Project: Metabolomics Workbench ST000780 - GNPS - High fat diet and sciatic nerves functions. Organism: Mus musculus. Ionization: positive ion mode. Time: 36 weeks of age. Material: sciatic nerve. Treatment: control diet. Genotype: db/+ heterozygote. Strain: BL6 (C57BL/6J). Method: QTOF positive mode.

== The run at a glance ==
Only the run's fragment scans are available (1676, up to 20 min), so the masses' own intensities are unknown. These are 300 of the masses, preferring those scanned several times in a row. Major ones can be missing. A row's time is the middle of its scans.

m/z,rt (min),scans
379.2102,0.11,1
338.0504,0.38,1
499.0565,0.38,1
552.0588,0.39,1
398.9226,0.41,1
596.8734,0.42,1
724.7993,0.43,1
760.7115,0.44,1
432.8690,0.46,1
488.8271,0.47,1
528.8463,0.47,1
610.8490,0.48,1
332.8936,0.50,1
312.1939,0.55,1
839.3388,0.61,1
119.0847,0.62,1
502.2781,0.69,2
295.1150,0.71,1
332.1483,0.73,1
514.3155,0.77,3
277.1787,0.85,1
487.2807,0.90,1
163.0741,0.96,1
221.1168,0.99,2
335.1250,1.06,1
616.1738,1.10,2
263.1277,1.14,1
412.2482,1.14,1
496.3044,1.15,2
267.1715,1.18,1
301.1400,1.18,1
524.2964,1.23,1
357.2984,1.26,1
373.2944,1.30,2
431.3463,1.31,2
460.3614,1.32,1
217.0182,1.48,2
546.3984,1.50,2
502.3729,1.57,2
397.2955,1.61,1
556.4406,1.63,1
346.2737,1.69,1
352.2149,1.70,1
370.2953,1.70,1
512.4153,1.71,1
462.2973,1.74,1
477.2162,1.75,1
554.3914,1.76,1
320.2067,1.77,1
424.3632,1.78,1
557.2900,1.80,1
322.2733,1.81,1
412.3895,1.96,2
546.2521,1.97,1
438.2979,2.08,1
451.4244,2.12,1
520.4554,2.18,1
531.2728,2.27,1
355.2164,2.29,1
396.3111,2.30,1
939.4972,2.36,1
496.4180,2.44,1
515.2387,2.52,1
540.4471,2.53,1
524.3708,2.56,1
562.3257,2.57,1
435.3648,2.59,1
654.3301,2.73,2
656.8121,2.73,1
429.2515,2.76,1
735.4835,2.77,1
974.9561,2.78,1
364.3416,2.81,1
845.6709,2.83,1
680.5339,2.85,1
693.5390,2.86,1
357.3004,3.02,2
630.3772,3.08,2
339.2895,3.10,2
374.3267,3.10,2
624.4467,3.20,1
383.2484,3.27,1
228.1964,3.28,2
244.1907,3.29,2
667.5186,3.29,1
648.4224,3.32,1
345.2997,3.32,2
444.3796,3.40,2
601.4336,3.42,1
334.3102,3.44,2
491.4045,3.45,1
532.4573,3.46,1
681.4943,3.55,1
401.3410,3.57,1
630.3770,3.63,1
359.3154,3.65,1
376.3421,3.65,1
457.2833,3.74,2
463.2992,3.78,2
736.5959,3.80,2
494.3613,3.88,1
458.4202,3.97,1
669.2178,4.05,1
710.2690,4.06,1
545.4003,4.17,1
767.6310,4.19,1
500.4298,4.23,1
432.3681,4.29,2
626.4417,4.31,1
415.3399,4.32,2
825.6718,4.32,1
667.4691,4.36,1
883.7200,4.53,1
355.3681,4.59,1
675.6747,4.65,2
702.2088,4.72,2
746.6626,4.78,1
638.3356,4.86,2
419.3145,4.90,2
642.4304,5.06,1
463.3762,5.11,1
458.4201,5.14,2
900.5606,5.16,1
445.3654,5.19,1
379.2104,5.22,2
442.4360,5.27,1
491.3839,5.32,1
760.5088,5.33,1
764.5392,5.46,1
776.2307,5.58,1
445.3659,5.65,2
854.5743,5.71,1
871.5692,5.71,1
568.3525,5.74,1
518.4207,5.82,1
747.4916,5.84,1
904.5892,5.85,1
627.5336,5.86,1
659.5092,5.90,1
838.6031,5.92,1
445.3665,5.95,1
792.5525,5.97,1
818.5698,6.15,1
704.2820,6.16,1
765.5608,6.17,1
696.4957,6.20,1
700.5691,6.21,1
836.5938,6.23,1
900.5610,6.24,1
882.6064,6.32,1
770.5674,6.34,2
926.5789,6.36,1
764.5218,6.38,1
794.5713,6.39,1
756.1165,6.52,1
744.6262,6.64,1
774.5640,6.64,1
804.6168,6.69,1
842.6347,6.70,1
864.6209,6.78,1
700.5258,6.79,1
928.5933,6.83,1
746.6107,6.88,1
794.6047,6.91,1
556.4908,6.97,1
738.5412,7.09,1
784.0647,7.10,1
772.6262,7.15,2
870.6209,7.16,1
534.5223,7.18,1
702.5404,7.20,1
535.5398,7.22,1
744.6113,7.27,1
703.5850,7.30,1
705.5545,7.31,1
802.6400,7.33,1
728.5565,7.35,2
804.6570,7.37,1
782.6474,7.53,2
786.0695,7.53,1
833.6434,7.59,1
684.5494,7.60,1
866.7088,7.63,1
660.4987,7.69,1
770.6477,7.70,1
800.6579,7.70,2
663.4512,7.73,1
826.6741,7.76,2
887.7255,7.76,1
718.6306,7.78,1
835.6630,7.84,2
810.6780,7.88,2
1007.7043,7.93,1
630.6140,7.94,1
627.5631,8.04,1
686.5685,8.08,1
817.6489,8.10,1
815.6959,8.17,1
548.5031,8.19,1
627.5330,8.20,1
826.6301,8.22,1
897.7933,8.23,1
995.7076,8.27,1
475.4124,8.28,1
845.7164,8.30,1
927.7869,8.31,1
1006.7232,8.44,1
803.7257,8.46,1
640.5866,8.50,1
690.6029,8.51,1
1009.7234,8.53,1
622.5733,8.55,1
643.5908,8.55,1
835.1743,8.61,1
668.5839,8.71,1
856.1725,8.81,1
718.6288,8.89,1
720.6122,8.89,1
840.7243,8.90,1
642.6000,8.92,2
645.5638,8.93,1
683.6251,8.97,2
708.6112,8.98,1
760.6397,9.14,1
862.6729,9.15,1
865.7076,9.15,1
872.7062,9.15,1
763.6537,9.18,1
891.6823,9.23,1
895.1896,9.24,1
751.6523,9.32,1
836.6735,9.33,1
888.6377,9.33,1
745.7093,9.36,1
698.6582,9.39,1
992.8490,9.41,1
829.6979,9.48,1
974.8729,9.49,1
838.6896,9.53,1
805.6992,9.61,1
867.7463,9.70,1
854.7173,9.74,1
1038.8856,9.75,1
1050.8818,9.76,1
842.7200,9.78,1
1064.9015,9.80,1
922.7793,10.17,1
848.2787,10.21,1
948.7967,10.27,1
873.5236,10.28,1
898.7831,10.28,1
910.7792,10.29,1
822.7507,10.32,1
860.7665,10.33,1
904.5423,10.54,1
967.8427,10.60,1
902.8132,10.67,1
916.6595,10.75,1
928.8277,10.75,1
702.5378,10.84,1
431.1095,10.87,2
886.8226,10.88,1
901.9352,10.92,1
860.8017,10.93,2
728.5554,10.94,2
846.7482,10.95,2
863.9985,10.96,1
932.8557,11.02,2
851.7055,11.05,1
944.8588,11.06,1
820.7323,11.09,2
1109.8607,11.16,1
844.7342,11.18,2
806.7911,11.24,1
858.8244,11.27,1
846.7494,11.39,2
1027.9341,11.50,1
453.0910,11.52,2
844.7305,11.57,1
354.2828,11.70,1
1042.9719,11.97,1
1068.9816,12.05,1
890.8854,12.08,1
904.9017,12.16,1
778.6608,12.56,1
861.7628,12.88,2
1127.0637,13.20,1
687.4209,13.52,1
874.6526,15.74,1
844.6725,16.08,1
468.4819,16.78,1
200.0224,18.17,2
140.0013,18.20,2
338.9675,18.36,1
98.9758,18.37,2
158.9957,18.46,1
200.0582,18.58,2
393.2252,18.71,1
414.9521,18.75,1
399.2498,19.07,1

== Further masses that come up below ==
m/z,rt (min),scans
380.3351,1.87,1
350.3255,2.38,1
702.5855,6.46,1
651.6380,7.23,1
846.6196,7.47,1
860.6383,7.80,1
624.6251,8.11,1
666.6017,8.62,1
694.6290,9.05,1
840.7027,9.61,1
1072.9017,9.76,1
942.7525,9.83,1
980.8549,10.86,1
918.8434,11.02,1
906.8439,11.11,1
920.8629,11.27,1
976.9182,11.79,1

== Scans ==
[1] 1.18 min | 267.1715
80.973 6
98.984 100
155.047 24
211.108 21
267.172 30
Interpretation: C12H27O4P, seen as [M+H]+; assigned to Tributyl phosphate, CCCCOP(=O)(OCCCC)OCCCC. Confidence 0.92.
Candidates for C12H27O4P [M+H]+, with the chance of each:
Tributyl phosphate, CCCCOP(=O)(OCCCC)OCCCC (92%)
not listed (8%)
Peak assignments:
80.973 H2O3P+
98.984 H4O4P+
155.047 C4H12O4P+
211.108 C8H20O4P+ (loss of C4H8)
267.172 C12H28O4P+ precursor

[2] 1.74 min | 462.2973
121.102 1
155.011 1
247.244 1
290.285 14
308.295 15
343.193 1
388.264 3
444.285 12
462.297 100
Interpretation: Tentatively the lipid LPE O-18:3 (C23H44NO6P, [M+H]+). This ion alone may not settle the call. Confidence 0.57.
Peak assignments:
121.102 C9H13+
155.011 C3H8O5P+
290.285 C20H36N+
308.295 C20H38NO+
444.285 C23H43NO5P+ (loss of H2O)
462.297 C23H45NO6P+ precursor

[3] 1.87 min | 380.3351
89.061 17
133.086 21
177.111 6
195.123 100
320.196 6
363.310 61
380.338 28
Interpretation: Likely 3,6,9,12-Tetraoxatetracosan-1-ol, CCCCCCCCCCCCOCCOCCOCCOCCO or a close isomer (C20H42O5, [M+NH4]+). Confidence 0.79. Class: Organooxygen compounds.
Peak assignments:
195.123 C8H19O5+
363.310 C20H43O5+ (loss of NH3)
380.338 C20H46NO5+ precursor

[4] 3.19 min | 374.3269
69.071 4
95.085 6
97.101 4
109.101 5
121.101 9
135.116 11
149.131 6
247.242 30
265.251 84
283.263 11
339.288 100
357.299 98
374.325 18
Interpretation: Lipid MG 18:1 (C21H40O4, [M+NH4]+); chains and positions are not fixed. Confidence 0.91.
Peak assignments:
69.071 C5H9+
95.085 C7H11+
97.101 C7H13+
109.101 C8H13+
121.101 C9H13+
135.116 C10H15+
149.131 C11H17+
247.242 C18H31+
265.251 C18H33O+
283.263 C18H35O2+ (loss of C3H9NO2)
339.288 C21H39O3+ (loss of H2O + NH3)
357.299 C21H41O4+ (loss of NH3)
374.325 C21H44NO4+ precursor

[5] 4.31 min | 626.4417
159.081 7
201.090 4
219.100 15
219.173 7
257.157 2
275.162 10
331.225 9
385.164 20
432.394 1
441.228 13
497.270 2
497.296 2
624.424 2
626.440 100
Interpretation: [M+NH4]+ of C38H56O6; best candidate, uncertain: CC(C)(C)c1cc(CCC(=O)OCC=CCOC(=O)CCc2cc(C(C)(C)C)c(O)c(C(C)(C)C)c2)cc(C(C)(C)C)c1O. Confidence 0.55.
Candidates for C38H56O6 [M+NH4]+, with the chance of each:
CC(C)(C)c1cc(CCC(=O)OCC=CCOC(=O)CCc2cc(C(C)(C)C)c(O)c(C(C)(C)C)c2)cc(C(C)(C)C)c1O (55%)
not listed (45%)
Peak assignments:
159.081 C11H11O+
201.090 C13H13O2+
219.100 C13H15O3+
219.173 C15H23O+
331.225 C21H31O3+
385.164 C22H25O6+
441.228 C26H33O6+
626.440 C38H60NO6+ precursor

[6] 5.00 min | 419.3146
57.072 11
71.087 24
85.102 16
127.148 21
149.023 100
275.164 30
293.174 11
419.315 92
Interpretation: Likely Diisononyl phthalate, CC(C)CCCCCCOC(=O)c1ccccc1C(=O)OCCCCCCC(C)C or a close isomer (C26H42O4, [M+H]+). Confidence 0.76.
Peak assignments:
85.102 C6H13+
127.148 C9H19+
149.023 C8H5O3+
275.164 C17H23O3+
293.174 C17H25O4+
419.315 C26H43O4+ precursor

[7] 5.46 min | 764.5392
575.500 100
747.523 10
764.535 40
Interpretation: [M+NH4]+ of PG 34:2, C40H75O10P (rule-based lipid annotation).
Peak assignments:
575.500 C37H67O4+
764.535 C40H79NO10P+ precursor

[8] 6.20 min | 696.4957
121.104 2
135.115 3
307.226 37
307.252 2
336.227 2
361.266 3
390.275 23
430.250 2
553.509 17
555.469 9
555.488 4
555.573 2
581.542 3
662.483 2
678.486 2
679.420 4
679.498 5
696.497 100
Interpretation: Tentatively the lipid PE O-34:5 (C39H70NO7P, [M+H]+). Confidence 0.57.
Peak assignments:
307.226 C19H31O3+
390.275 C20H41NO4P+
555.488 C34H68O3P+
678.486 C39H69NO6P+ (loss of H2O)
696.497 C39H71NO7P+ precursor

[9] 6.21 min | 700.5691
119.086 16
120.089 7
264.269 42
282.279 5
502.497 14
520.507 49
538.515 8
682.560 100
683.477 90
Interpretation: Level 3: HexCer 18:1;O2/16:0 | C40H77NO8 | [M+H]+.
Peak assignments:
119.086 C9H11+
264.269 C18H34N+
282.279 C18H36NO+
502.497 C34H64NO+
520.507 C34H66NO2+
682.560 C40H76NO7+ (loss of H2O)

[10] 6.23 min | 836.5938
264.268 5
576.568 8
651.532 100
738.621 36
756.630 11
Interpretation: Lipid SHexCer 38:1;O2 (C44H85NO11S, [M+H]+); chains and positions are not fixed. Confidence 0.97.
Peak assignments:
264.268 C18H34N+
576.568 C38H74NO2+
651.532 C43H71O4+
738.621 C44H84NO7+ (loss of H2O4S)
756.630 C44H86NO8+ (loss of SO3)

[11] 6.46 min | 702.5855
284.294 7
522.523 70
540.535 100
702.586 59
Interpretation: Tentative: HexCer 34:0;O2 (C40H79NO8, [M+H]+).
Peak assignments:
284.294 C18H38NO+
522.523 C34H68NO2+
540.535 C34H70NO3+
702.586 C40H80NO8+ precursor

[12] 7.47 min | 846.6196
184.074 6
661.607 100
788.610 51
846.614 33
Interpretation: [M+H]+ of PS 40:1, C46H88NO10P (rule-based lipid annotation).

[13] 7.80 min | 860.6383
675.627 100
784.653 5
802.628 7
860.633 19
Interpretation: Level 3: PS 41:1 | C47H90NO10P | [M+H]+. Sum composition; the individual chains are not resolved.
Peak assignments:
675.627 C44H83O4+
802.628 C45H89NO8P+ (loss of C2H2O2)
860.633 C47H91NO10P+ precursor

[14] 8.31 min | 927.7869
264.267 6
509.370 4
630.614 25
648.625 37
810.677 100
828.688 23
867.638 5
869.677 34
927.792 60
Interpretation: Tentatively the lipid HexCer 48:2;O3 (C54H103NO9, [M+NH4]+). Confidence 0.58.
Peak assignments:
264.267 C18H34N+
509.370 C26H53O9+
630.614 C42H80NO2+
648.625 C42H82NO3+
810.677 C48H92NO8+
828.688 C48H94NO9+ (loss of C6H13N)
927.792 C54H107N2O9+ precursor

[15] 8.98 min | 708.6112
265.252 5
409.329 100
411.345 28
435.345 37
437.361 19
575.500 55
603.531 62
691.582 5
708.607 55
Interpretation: Lipid: TG 40:2 (C43H78O6, [M+NH4]+).
Peak assignments:
265.252 C18H33O+
409.329 C25H45O4+
411.345 C25H47O4+
435.345 C27H47O4+
437.361 C27H49O4+
575.500 C37H67O4+
603.531 C39H71O4+
708.607 C43H82NO6+ precursor

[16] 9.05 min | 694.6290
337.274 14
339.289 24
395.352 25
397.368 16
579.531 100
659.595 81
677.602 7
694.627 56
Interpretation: Fragments are those of a diacylglycerol. Mass fits DG 40:2, C43H80O5, as [M+NH4]+.
Peak assignments:
337.274 C21H37O3+
339.289 C21H39O3+
395.352 C25H47O3+
397.368 C25H49O3+
579.531 C37H71O4+
659.595 C43H79O4+ (loss of H2O + NH3)
694.627 C43H84NO5+ precursor

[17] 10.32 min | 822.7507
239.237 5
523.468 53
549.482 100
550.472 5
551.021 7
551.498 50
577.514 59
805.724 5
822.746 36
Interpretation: Lipid: TG 48:1 (C51H96O6, [M+NH4]+). Sum composition; the individual chains are not resolved.
Peak assignments:
239.237 C16H31O+
805.724 C51H97O6+ (loss of NH3)
822.746 C51H100NO6+ precursor

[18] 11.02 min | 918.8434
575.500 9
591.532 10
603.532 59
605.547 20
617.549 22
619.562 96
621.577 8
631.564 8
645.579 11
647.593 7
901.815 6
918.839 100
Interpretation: Level 3: TG 55:2 | C58H108O6 | [M+NH4]+.
Peak assignments:
575.500 C37H67O4+
591.532 C38H71O4+
603.532 C39H71O4+
605.547 C39H73O4+
617.549 C40H73O4+
619.562 C40H75O4+
621.577 C40H77O4+
631.564 C41H75O4+
645.579 C42H77O4+
647.593 C42H79O4+
918.839 C58H112NO6+ precursor

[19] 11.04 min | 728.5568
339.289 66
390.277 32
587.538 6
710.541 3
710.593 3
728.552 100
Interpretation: Level 3: C41H78NO7P | [M+H]+ | PE O-36:3 or isomer. Sum composition; the individual chains are not resolved.
Peak assignments:
339.289 C21H39O3+
587.538 C39H71O3+
728.552 C41H79NO7P+ precursor

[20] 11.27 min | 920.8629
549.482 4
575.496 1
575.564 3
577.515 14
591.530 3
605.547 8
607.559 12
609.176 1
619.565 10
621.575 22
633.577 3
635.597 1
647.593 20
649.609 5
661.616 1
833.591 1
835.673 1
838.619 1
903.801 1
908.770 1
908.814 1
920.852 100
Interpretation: [M+NH4]+ of TG 55:1, C58H110O6 (rule-based lipid annotation).
Peak assignments:
605.547 C39H73O4+
619.565 C40H75O4+
633.577 C41H77O4+
635.597 C41H79O4+
647.593 C42H79O4+
649.609 C42H81O4+
661.616 C43H81O4+

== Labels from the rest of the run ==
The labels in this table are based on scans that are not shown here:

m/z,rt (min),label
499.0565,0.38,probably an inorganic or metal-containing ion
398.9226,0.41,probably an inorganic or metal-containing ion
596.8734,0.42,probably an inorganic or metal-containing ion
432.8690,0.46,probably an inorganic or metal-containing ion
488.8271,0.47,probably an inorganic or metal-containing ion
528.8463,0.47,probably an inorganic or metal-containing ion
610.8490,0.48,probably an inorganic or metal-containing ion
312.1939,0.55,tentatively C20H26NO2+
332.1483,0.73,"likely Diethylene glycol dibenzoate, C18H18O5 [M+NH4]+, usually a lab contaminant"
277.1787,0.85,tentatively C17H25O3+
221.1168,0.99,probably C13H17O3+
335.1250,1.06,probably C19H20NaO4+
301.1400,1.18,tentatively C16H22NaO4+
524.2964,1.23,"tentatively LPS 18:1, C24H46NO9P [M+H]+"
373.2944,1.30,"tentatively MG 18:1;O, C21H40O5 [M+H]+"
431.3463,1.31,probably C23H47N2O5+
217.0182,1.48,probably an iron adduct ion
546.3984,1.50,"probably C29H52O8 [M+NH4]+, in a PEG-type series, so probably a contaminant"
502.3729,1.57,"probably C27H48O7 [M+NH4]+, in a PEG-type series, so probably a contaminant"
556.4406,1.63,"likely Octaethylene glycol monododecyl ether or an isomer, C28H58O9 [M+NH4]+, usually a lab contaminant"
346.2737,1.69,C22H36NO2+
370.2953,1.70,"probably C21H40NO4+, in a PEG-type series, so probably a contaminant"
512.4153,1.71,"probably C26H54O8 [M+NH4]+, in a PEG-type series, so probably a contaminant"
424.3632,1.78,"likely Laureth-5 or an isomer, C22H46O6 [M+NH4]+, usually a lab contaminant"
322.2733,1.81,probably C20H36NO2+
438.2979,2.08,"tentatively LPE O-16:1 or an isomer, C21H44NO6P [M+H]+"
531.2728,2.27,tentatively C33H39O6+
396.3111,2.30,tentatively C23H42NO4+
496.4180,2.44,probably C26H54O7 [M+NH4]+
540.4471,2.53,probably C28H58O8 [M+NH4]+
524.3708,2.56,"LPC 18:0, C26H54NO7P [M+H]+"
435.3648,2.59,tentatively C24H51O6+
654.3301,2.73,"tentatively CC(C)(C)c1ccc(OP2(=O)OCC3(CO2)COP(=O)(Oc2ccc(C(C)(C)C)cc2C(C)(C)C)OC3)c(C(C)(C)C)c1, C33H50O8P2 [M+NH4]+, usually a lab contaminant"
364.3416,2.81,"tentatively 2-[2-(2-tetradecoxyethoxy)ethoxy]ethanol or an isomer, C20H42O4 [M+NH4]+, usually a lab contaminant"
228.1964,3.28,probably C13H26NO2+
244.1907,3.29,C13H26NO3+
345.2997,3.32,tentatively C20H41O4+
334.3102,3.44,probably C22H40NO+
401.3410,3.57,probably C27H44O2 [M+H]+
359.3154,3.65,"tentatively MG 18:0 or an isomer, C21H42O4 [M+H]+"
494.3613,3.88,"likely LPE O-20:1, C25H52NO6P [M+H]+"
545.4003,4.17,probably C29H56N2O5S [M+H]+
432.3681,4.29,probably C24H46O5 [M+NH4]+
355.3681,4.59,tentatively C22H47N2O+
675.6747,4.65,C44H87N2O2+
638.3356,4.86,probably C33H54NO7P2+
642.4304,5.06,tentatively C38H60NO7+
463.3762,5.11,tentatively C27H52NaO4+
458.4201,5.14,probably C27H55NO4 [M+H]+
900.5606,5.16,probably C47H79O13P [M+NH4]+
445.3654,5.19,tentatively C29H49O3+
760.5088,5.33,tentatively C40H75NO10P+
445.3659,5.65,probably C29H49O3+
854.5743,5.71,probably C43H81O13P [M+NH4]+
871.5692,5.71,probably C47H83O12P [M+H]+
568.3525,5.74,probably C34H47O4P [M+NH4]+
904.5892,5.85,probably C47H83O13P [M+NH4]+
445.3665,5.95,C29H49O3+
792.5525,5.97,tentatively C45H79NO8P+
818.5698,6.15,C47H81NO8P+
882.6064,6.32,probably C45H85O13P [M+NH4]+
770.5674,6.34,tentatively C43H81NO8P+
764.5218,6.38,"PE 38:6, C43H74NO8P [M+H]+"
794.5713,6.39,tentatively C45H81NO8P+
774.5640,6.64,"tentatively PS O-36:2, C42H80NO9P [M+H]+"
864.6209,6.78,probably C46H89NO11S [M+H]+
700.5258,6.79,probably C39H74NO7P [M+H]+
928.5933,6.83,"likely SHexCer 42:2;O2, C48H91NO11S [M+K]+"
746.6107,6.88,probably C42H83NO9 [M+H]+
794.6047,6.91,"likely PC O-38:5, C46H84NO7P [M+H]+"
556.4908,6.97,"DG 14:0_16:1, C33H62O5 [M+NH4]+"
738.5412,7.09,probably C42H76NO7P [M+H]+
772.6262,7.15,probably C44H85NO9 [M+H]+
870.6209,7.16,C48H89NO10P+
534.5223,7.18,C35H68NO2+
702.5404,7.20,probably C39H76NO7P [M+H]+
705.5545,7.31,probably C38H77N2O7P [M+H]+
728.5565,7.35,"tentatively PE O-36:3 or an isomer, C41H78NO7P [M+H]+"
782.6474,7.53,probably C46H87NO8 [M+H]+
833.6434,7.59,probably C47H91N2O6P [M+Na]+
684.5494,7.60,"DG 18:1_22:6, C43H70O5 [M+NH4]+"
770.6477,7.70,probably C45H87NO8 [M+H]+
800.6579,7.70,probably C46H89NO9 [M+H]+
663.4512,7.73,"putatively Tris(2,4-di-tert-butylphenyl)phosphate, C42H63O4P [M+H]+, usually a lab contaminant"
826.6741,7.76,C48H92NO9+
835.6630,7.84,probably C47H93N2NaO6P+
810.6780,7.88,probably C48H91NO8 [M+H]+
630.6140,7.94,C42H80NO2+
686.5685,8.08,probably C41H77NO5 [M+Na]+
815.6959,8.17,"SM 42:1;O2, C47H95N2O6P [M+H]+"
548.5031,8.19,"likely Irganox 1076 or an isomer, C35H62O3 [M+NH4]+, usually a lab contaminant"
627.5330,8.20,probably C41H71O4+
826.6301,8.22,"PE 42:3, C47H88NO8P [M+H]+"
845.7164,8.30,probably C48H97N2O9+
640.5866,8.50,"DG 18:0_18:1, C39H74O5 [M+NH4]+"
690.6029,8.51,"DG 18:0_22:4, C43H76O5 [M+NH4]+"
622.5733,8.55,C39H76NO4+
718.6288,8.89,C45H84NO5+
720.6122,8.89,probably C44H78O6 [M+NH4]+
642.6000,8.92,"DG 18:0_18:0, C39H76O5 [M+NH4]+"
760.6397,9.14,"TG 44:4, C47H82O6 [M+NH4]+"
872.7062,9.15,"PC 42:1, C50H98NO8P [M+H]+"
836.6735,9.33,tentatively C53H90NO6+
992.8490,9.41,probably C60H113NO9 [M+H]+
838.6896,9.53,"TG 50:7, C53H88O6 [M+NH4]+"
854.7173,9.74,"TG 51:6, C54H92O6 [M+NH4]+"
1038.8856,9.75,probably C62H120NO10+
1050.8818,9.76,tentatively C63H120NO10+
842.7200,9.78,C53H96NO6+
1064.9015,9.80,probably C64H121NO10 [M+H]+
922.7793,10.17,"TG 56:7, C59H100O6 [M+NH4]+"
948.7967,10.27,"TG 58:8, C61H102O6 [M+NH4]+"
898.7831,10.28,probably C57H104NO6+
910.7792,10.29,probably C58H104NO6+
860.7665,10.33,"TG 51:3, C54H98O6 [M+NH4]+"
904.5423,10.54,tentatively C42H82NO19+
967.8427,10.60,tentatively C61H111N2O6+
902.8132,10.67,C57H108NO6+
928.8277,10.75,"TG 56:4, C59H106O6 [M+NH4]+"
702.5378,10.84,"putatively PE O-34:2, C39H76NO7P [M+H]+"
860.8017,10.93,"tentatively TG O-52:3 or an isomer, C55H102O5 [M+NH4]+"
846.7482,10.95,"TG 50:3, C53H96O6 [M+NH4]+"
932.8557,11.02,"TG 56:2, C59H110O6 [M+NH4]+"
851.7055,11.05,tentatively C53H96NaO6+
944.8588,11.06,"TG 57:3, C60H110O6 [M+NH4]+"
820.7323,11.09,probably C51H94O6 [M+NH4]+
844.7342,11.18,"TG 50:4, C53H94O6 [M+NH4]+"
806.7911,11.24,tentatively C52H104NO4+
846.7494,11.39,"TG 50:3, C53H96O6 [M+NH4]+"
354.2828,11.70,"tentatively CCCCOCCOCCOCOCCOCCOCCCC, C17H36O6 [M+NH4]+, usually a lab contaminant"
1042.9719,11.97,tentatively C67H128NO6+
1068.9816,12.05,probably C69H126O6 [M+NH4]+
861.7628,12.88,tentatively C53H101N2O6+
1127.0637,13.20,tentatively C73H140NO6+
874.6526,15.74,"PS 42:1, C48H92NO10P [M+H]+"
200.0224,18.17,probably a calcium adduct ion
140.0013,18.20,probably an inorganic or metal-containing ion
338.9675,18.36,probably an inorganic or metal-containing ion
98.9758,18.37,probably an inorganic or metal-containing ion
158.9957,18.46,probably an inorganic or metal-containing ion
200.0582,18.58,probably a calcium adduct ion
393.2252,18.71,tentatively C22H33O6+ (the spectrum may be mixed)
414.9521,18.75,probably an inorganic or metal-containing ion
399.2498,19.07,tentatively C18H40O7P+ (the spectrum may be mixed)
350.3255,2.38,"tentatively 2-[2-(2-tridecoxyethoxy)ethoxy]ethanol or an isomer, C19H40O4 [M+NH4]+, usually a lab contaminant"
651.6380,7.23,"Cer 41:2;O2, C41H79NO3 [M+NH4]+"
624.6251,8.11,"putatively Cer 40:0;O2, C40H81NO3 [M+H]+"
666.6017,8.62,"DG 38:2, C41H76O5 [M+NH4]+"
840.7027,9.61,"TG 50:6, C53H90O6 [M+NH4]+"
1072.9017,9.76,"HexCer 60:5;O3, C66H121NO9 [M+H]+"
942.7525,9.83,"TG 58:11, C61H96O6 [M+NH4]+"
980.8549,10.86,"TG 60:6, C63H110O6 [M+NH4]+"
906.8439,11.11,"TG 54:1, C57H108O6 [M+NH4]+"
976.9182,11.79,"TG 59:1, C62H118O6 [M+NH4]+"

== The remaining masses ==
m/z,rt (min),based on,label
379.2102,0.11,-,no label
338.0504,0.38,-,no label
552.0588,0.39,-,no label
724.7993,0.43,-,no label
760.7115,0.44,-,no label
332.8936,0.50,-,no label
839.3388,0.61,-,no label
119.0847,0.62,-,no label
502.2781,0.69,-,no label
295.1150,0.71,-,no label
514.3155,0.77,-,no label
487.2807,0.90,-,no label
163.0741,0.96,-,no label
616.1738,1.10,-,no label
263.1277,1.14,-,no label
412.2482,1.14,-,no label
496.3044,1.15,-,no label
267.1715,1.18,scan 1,"Tributyl phosphate, C12H27O4P [M+H]+, usually a lab contaminant"
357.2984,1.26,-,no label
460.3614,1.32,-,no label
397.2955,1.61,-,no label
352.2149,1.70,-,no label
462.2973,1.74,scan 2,"tentatively LPE O-18:3, C23H44NO6P [M+H]+"
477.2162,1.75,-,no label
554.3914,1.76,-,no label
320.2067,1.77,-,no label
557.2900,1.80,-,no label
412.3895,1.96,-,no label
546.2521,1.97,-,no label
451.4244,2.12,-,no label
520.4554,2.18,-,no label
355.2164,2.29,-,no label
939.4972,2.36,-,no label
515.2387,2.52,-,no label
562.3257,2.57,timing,probably [M+K]+ of the molecule that gives 524.3708 (LPC 18:0)
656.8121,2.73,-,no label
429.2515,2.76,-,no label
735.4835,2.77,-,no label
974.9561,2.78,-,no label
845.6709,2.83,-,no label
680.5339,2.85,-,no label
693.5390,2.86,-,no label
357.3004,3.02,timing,probably [M+H]+ of the molecule that gives 374.3267 (MG 18:1)
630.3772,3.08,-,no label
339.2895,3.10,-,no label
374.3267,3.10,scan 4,"MG 18:1, C21H40O4 [M+NH4]+"
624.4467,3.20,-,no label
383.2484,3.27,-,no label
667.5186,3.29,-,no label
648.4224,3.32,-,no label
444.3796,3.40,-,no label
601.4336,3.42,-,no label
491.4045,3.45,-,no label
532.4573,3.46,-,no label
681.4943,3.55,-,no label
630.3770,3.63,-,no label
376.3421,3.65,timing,probably [M+NH4]+ of the molecule that gives 359.3154 (tentatively MG 18:0 or an isomer)
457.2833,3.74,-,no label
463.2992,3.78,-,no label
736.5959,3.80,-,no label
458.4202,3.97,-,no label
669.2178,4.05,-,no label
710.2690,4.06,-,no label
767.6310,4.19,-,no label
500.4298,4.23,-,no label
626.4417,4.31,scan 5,"tentatively CC(C)(C)c1cc(CCC(=O)OCC=CCOC(=O)CCc2cc(C(C)(C)C)c(O)c(C(C)(C)C)c2)cc(C(C)(C)C)c1O, C38H56O6 [M+NH4]+, usually a lab contaminant"
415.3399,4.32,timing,probably [M+H]+ of the molecule that gives 432.3681 (C24H46O5)
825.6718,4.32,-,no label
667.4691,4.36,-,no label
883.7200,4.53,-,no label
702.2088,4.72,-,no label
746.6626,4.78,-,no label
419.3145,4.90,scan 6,"likely Diisononyl phthalate or an isomer, C26H42O4 [M+H]+, usually a lab contaminant"
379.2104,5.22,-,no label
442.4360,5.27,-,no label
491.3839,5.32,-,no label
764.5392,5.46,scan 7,"PG 34:2 or its isomer BMP, C40H75O10P [M+NH4]+"
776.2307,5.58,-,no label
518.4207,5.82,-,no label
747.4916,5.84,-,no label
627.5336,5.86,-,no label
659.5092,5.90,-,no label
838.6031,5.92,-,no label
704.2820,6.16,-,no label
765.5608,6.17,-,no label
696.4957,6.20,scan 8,"tentatively PE O-34:5, C39H70NO7P [M+H]+"
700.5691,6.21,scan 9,"HexCer 18:1;O2/16:0, C40H77NO8 [M+H]+"
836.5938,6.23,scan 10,"SHexCer 38:1;O2, C44H85NO11S [M+H]+"
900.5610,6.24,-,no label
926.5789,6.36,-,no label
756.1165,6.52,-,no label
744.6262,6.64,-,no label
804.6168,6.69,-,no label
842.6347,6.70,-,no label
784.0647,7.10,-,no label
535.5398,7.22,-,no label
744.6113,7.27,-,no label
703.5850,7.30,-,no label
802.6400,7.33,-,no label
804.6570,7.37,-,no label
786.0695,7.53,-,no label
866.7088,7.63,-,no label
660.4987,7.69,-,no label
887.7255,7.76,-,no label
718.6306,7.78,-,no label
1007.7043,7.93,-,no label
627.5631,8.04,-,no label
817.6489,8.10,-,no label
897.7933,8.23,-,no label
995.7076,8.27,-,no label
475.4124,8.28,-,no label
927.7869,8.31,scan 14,"tentatively HexCer 48:2;O3, C54H103NO9 [M+NH4]+"
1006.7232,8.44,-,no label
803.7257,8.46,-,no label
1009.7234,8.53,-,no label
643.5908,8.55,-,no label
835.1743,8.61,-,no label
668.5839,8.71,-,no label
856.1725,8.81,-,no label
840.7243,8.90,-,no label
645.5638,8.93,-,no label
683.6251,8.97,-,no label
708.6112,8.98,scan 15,"TG 40:2, C43H78O6 [M+NH4]+"
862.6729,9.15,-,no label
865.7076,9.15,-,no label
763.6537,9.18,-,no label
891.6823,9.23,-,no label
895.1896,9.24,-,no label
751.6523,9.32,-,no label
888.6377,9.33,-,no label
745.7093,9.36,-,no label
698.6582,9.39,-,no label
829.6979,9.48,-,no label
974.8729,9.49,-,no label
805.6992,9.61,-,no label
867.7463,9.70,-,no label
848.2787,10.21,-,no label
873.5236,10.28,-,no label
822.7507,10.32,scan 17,"TG 48:1, C51H96O6 [M+NH4]+"
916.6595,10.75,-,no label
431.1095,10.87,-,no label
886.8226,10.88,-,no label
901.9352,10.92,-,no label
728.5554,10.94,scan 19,"tentatively PE O-36:3 or an isomer, C41H78NO7P [M+H]+"
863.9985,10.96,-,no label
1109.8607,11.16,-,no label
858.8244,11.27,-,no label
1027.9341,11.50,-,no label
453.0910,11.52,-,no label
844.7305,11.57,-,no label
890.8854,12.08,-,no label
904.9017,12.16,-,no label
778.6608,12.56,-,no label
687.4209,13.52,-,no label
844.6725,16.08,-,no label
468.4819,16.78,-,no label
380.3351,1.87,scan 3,"likely 3,6,9,12-Tetraoxatetracosan-1-ol or an isomer, C20H42O5 [M+NH4]+, usually a lab contaminant"
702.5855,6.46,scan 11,"tentatively HexCer 34:0;O2 or an isomer, C40H79NO8 [M+H]+"
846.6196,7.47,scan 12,"PS 40:1, C46H88NO10P [M+H]+"
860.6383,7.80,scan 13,"PS 41:1, C47H90NO10P [M+H]+"
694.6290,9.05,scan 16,"DG 40:2, C43H80O5 [M+NH4]+"
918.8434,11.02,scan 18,"TG 55:2, C58H108O6 [M+NH4]+"
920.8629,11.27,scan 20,"TG 55:1, C58H110O6 [M+NH4]+"

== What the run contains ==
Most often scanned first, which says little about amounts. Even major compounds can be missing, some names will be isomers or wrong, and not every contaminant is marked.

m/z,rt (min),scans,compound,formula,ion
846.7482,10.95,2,TG 50:3,C53H96O6,[M+NH4]+
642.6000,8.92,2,DG 18:0_18:0,C39H76O5,[M+NH4]+
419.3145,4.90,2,"likely Diisononyl phthalate or an isomer, usually a lab contaminant",C26H42O4,[M+H]+
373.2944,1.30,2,tentatively MG 18:1;O,C21H40O5,[M+H]+
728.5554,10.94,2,tentatively PE O-36:3 or an isomer,C41H78NO7P,[M+H]+
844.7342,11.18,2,TG 50:4,C53H94O6,[M+NH4]+
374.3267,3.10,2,MG 18:1,C21H40O4,[M+NH4]+
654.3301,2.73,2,"tentatively CC(C)(C)c1ccc(OP2(=O)OCC3(CO2)COP(=O)(Oc2ccc(C(C)(C)C)cc2C(C)(C)C)OC3)c(C(C)(C)C)c1, usually a lab contaminant",C33H50O8P2,[M+NH4]+
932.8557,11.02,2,TG 56:2,C59H110O6,[M+NH4]+
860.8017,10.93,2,tentatively TG O-52:3 or an isomer,C55H102O5,[M+NH4]+
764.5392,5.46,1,PG 34:2 or its isomer BMP,C40H75O10P,[M+NH4]+
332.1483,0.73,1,"likely Diethylene glycol dibenzoate, usually a lab contaminant",C18H18O5,[M+NH4]+
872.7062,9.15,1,PC 42:1,C50H98NO8P,[M+H]+
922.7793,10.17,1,TG 56:7,C59H100O6,[M+NH4]+
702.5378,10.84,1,putatively PE O-34:2,C39H76NO7P,[M+H]+
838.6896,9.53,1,TG 50:7,C53H88O6,[M+NH4]+
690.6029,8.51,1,DG 18:0_22:4,C43H76O5,[M+NH4]+
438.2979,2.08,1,tentatively LPE O-16:1 or an isomer,C21H44NO6P,[M+H]+
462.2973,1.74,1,tentatively LPE O-18:3,C23H44NO6P,[M+H]+
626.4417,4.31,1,"tentatively CC(C)(C)c1cc(CCC(=O)OCC=CCOC(=O)CCc2cc(C(C)(C)C)c(O)c(C(C)(C)C)c2)cc(C(C)(C)C)c1O, usually a lab contaminant",C38H56O6,[M+NH4]+
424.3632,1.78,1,"likely Laureth-5 or an isomer, usually a lab contaminant",C22H46O6,[M+NH4]+
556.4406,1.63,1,"likely Octaethylene glycol monododecyl ether or an isomer, usually a lab contaminant",C28H58O9,[M+NH4]+
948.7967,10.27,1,TG 58:8,C61H102O6,[M+NH4]+
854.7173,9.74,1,TG 51:6,C54H92O6,[M+NH4]+
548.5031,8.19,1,"likely Irganox 1076 or an isomer, usually a lab contaminant",C35H62O3,[M+NH4]+
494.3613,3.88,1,likely LPE O-20:1,C25H52NO6P,[M+H]+
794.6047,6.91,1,likely PC O-38:5,C46H84NO7P,[M+H]+
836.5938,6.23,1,SHexCer 38:1;O2,C44H85NO11S,[M+H]+
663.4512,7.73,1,"putatively Tris(2,4-di-tert-butylphenyl)phosphate, usually a lab contaminant",C42H63O4P,[M+H]+
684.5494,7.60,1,DG 18:1_22:6,C43H70O5,[M+NH4]+
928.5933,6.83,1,likely SHexCer 42:2;O2,C48H91NO11S,[M+K]+
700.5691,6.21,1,HexCer 18:1;O2/16:0,C40H77NO8,[M+H]+
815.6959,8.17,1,SM 42:1;O2,C47H95N2O6P,[M+H]+
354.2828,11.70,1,"tentatively CCCCOCCOCCOCOCCOCCOCCCC, usually a lab contaminant",C17H36O6,[M+NH4]+
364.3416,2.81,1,"tentatively 2-[2-(2-tetradecoxyethoxy)ethoxy]ethanol or an isomer, usually a lab contaminant",C20H42O4,[M+NH4]+
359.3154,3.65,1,tentatively MG 18:0 or an isomer,C21H42O4,[M+H]+
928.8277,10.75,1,TG 56:4,C59H106O6,[M+NH4]+
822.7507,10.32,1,TG 48:1,C51H96O6,[M+NH4]+
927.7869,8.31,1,tentatively HexCer 48:2;O3,C54H103NO9,[M+NH4]+
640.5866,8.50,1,DG 18:0_18:1,C39H74O5,[M+NH4]+
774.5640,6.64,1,tentatively PS O-36:2,C42H80NO9P,[M+H]+
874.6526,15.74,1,PS 42:1,C48H92NO10P,[M+H]+
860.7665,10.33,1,TG 51:3,C54H98O6,[M+NH4]+
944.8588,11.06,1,TG 57:3,C60H110O6,[M+NH4]+
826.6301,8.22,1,PE 42:3,C47H88NO8P,[M+H]+
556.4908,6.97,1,DG 14:0_16:1,C33H62O5,[M+NH4]+
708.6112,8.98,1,TG 40:2,C43H78O6,[M+NH4]+
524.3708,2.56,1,LPC 18:0,C26H54NO7P,[M+H]+
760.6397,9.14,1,TG 44:4,C47H82O6,[M+NH4]+
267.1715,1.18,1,"Tributyl phosphate, usually a lab contaminant",C12H27O4P,[M+H]+
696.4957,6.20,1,tentatively PE O-34:5,C39H70NO7P,[M+H]+
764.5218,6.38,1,PE 38:6,C43H74NO8P,[M+H]+
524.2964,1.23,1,tentatively LPS 18:1,C24H46NO9P,[M+H]+
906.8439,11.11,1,TG 54:1,C57H108O6,[M+NH4]+
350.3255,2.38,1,"tentatively 2-[2-(2-tridecoxyethoxy)ethoxy]ethanol or an isomer, usually a lab contaminant",C19H40O4,[M+NH4]+
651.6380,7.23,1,Cer 41:2;O2,C41H79NO3,[M+NH4]+
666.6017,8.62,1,DG 38:2,C41H76O5,[M+NH4]+
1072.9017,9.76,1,HexCer 60:5;O3,C66H121NO9,[M+H]+
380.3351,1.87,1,"likely 3,6,9,12-Tetraoxatetracosan-1-ol or an isomer, usually a lab contaminant",C20H42O5,[M+NH4]+
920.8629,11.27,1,TG 55:1,C58H110O6,[M+NH4]+
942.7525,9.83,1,TG 58:11,C61H96O6,[M+NH4]+
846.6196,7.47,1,PS 40:1,C46H88NO10P,[M+H]+
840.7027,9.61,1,TG 50:6,C53H90O6,[M+NH4]+
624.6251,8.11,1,putatively Cer 40:0;O2,C40H81NO3,[M+H]+
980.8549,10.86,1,TG 60:6,C63H110O6,[M+NH4]+
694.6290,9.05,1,DG 40:2,C43H80O5,[M+NH4]+
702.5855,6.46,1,tentatively HexCer 34:0;O2 or an isomer,C40H79NO8,[M+H]+
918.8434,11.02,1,TG 55:2,C58H108O6,[M+NH4]+
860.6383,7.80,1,PS 41:1,C47H90NO10P,[M+H]+
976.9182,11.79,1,TG 59:1,C62H118O6,[M+NH4]+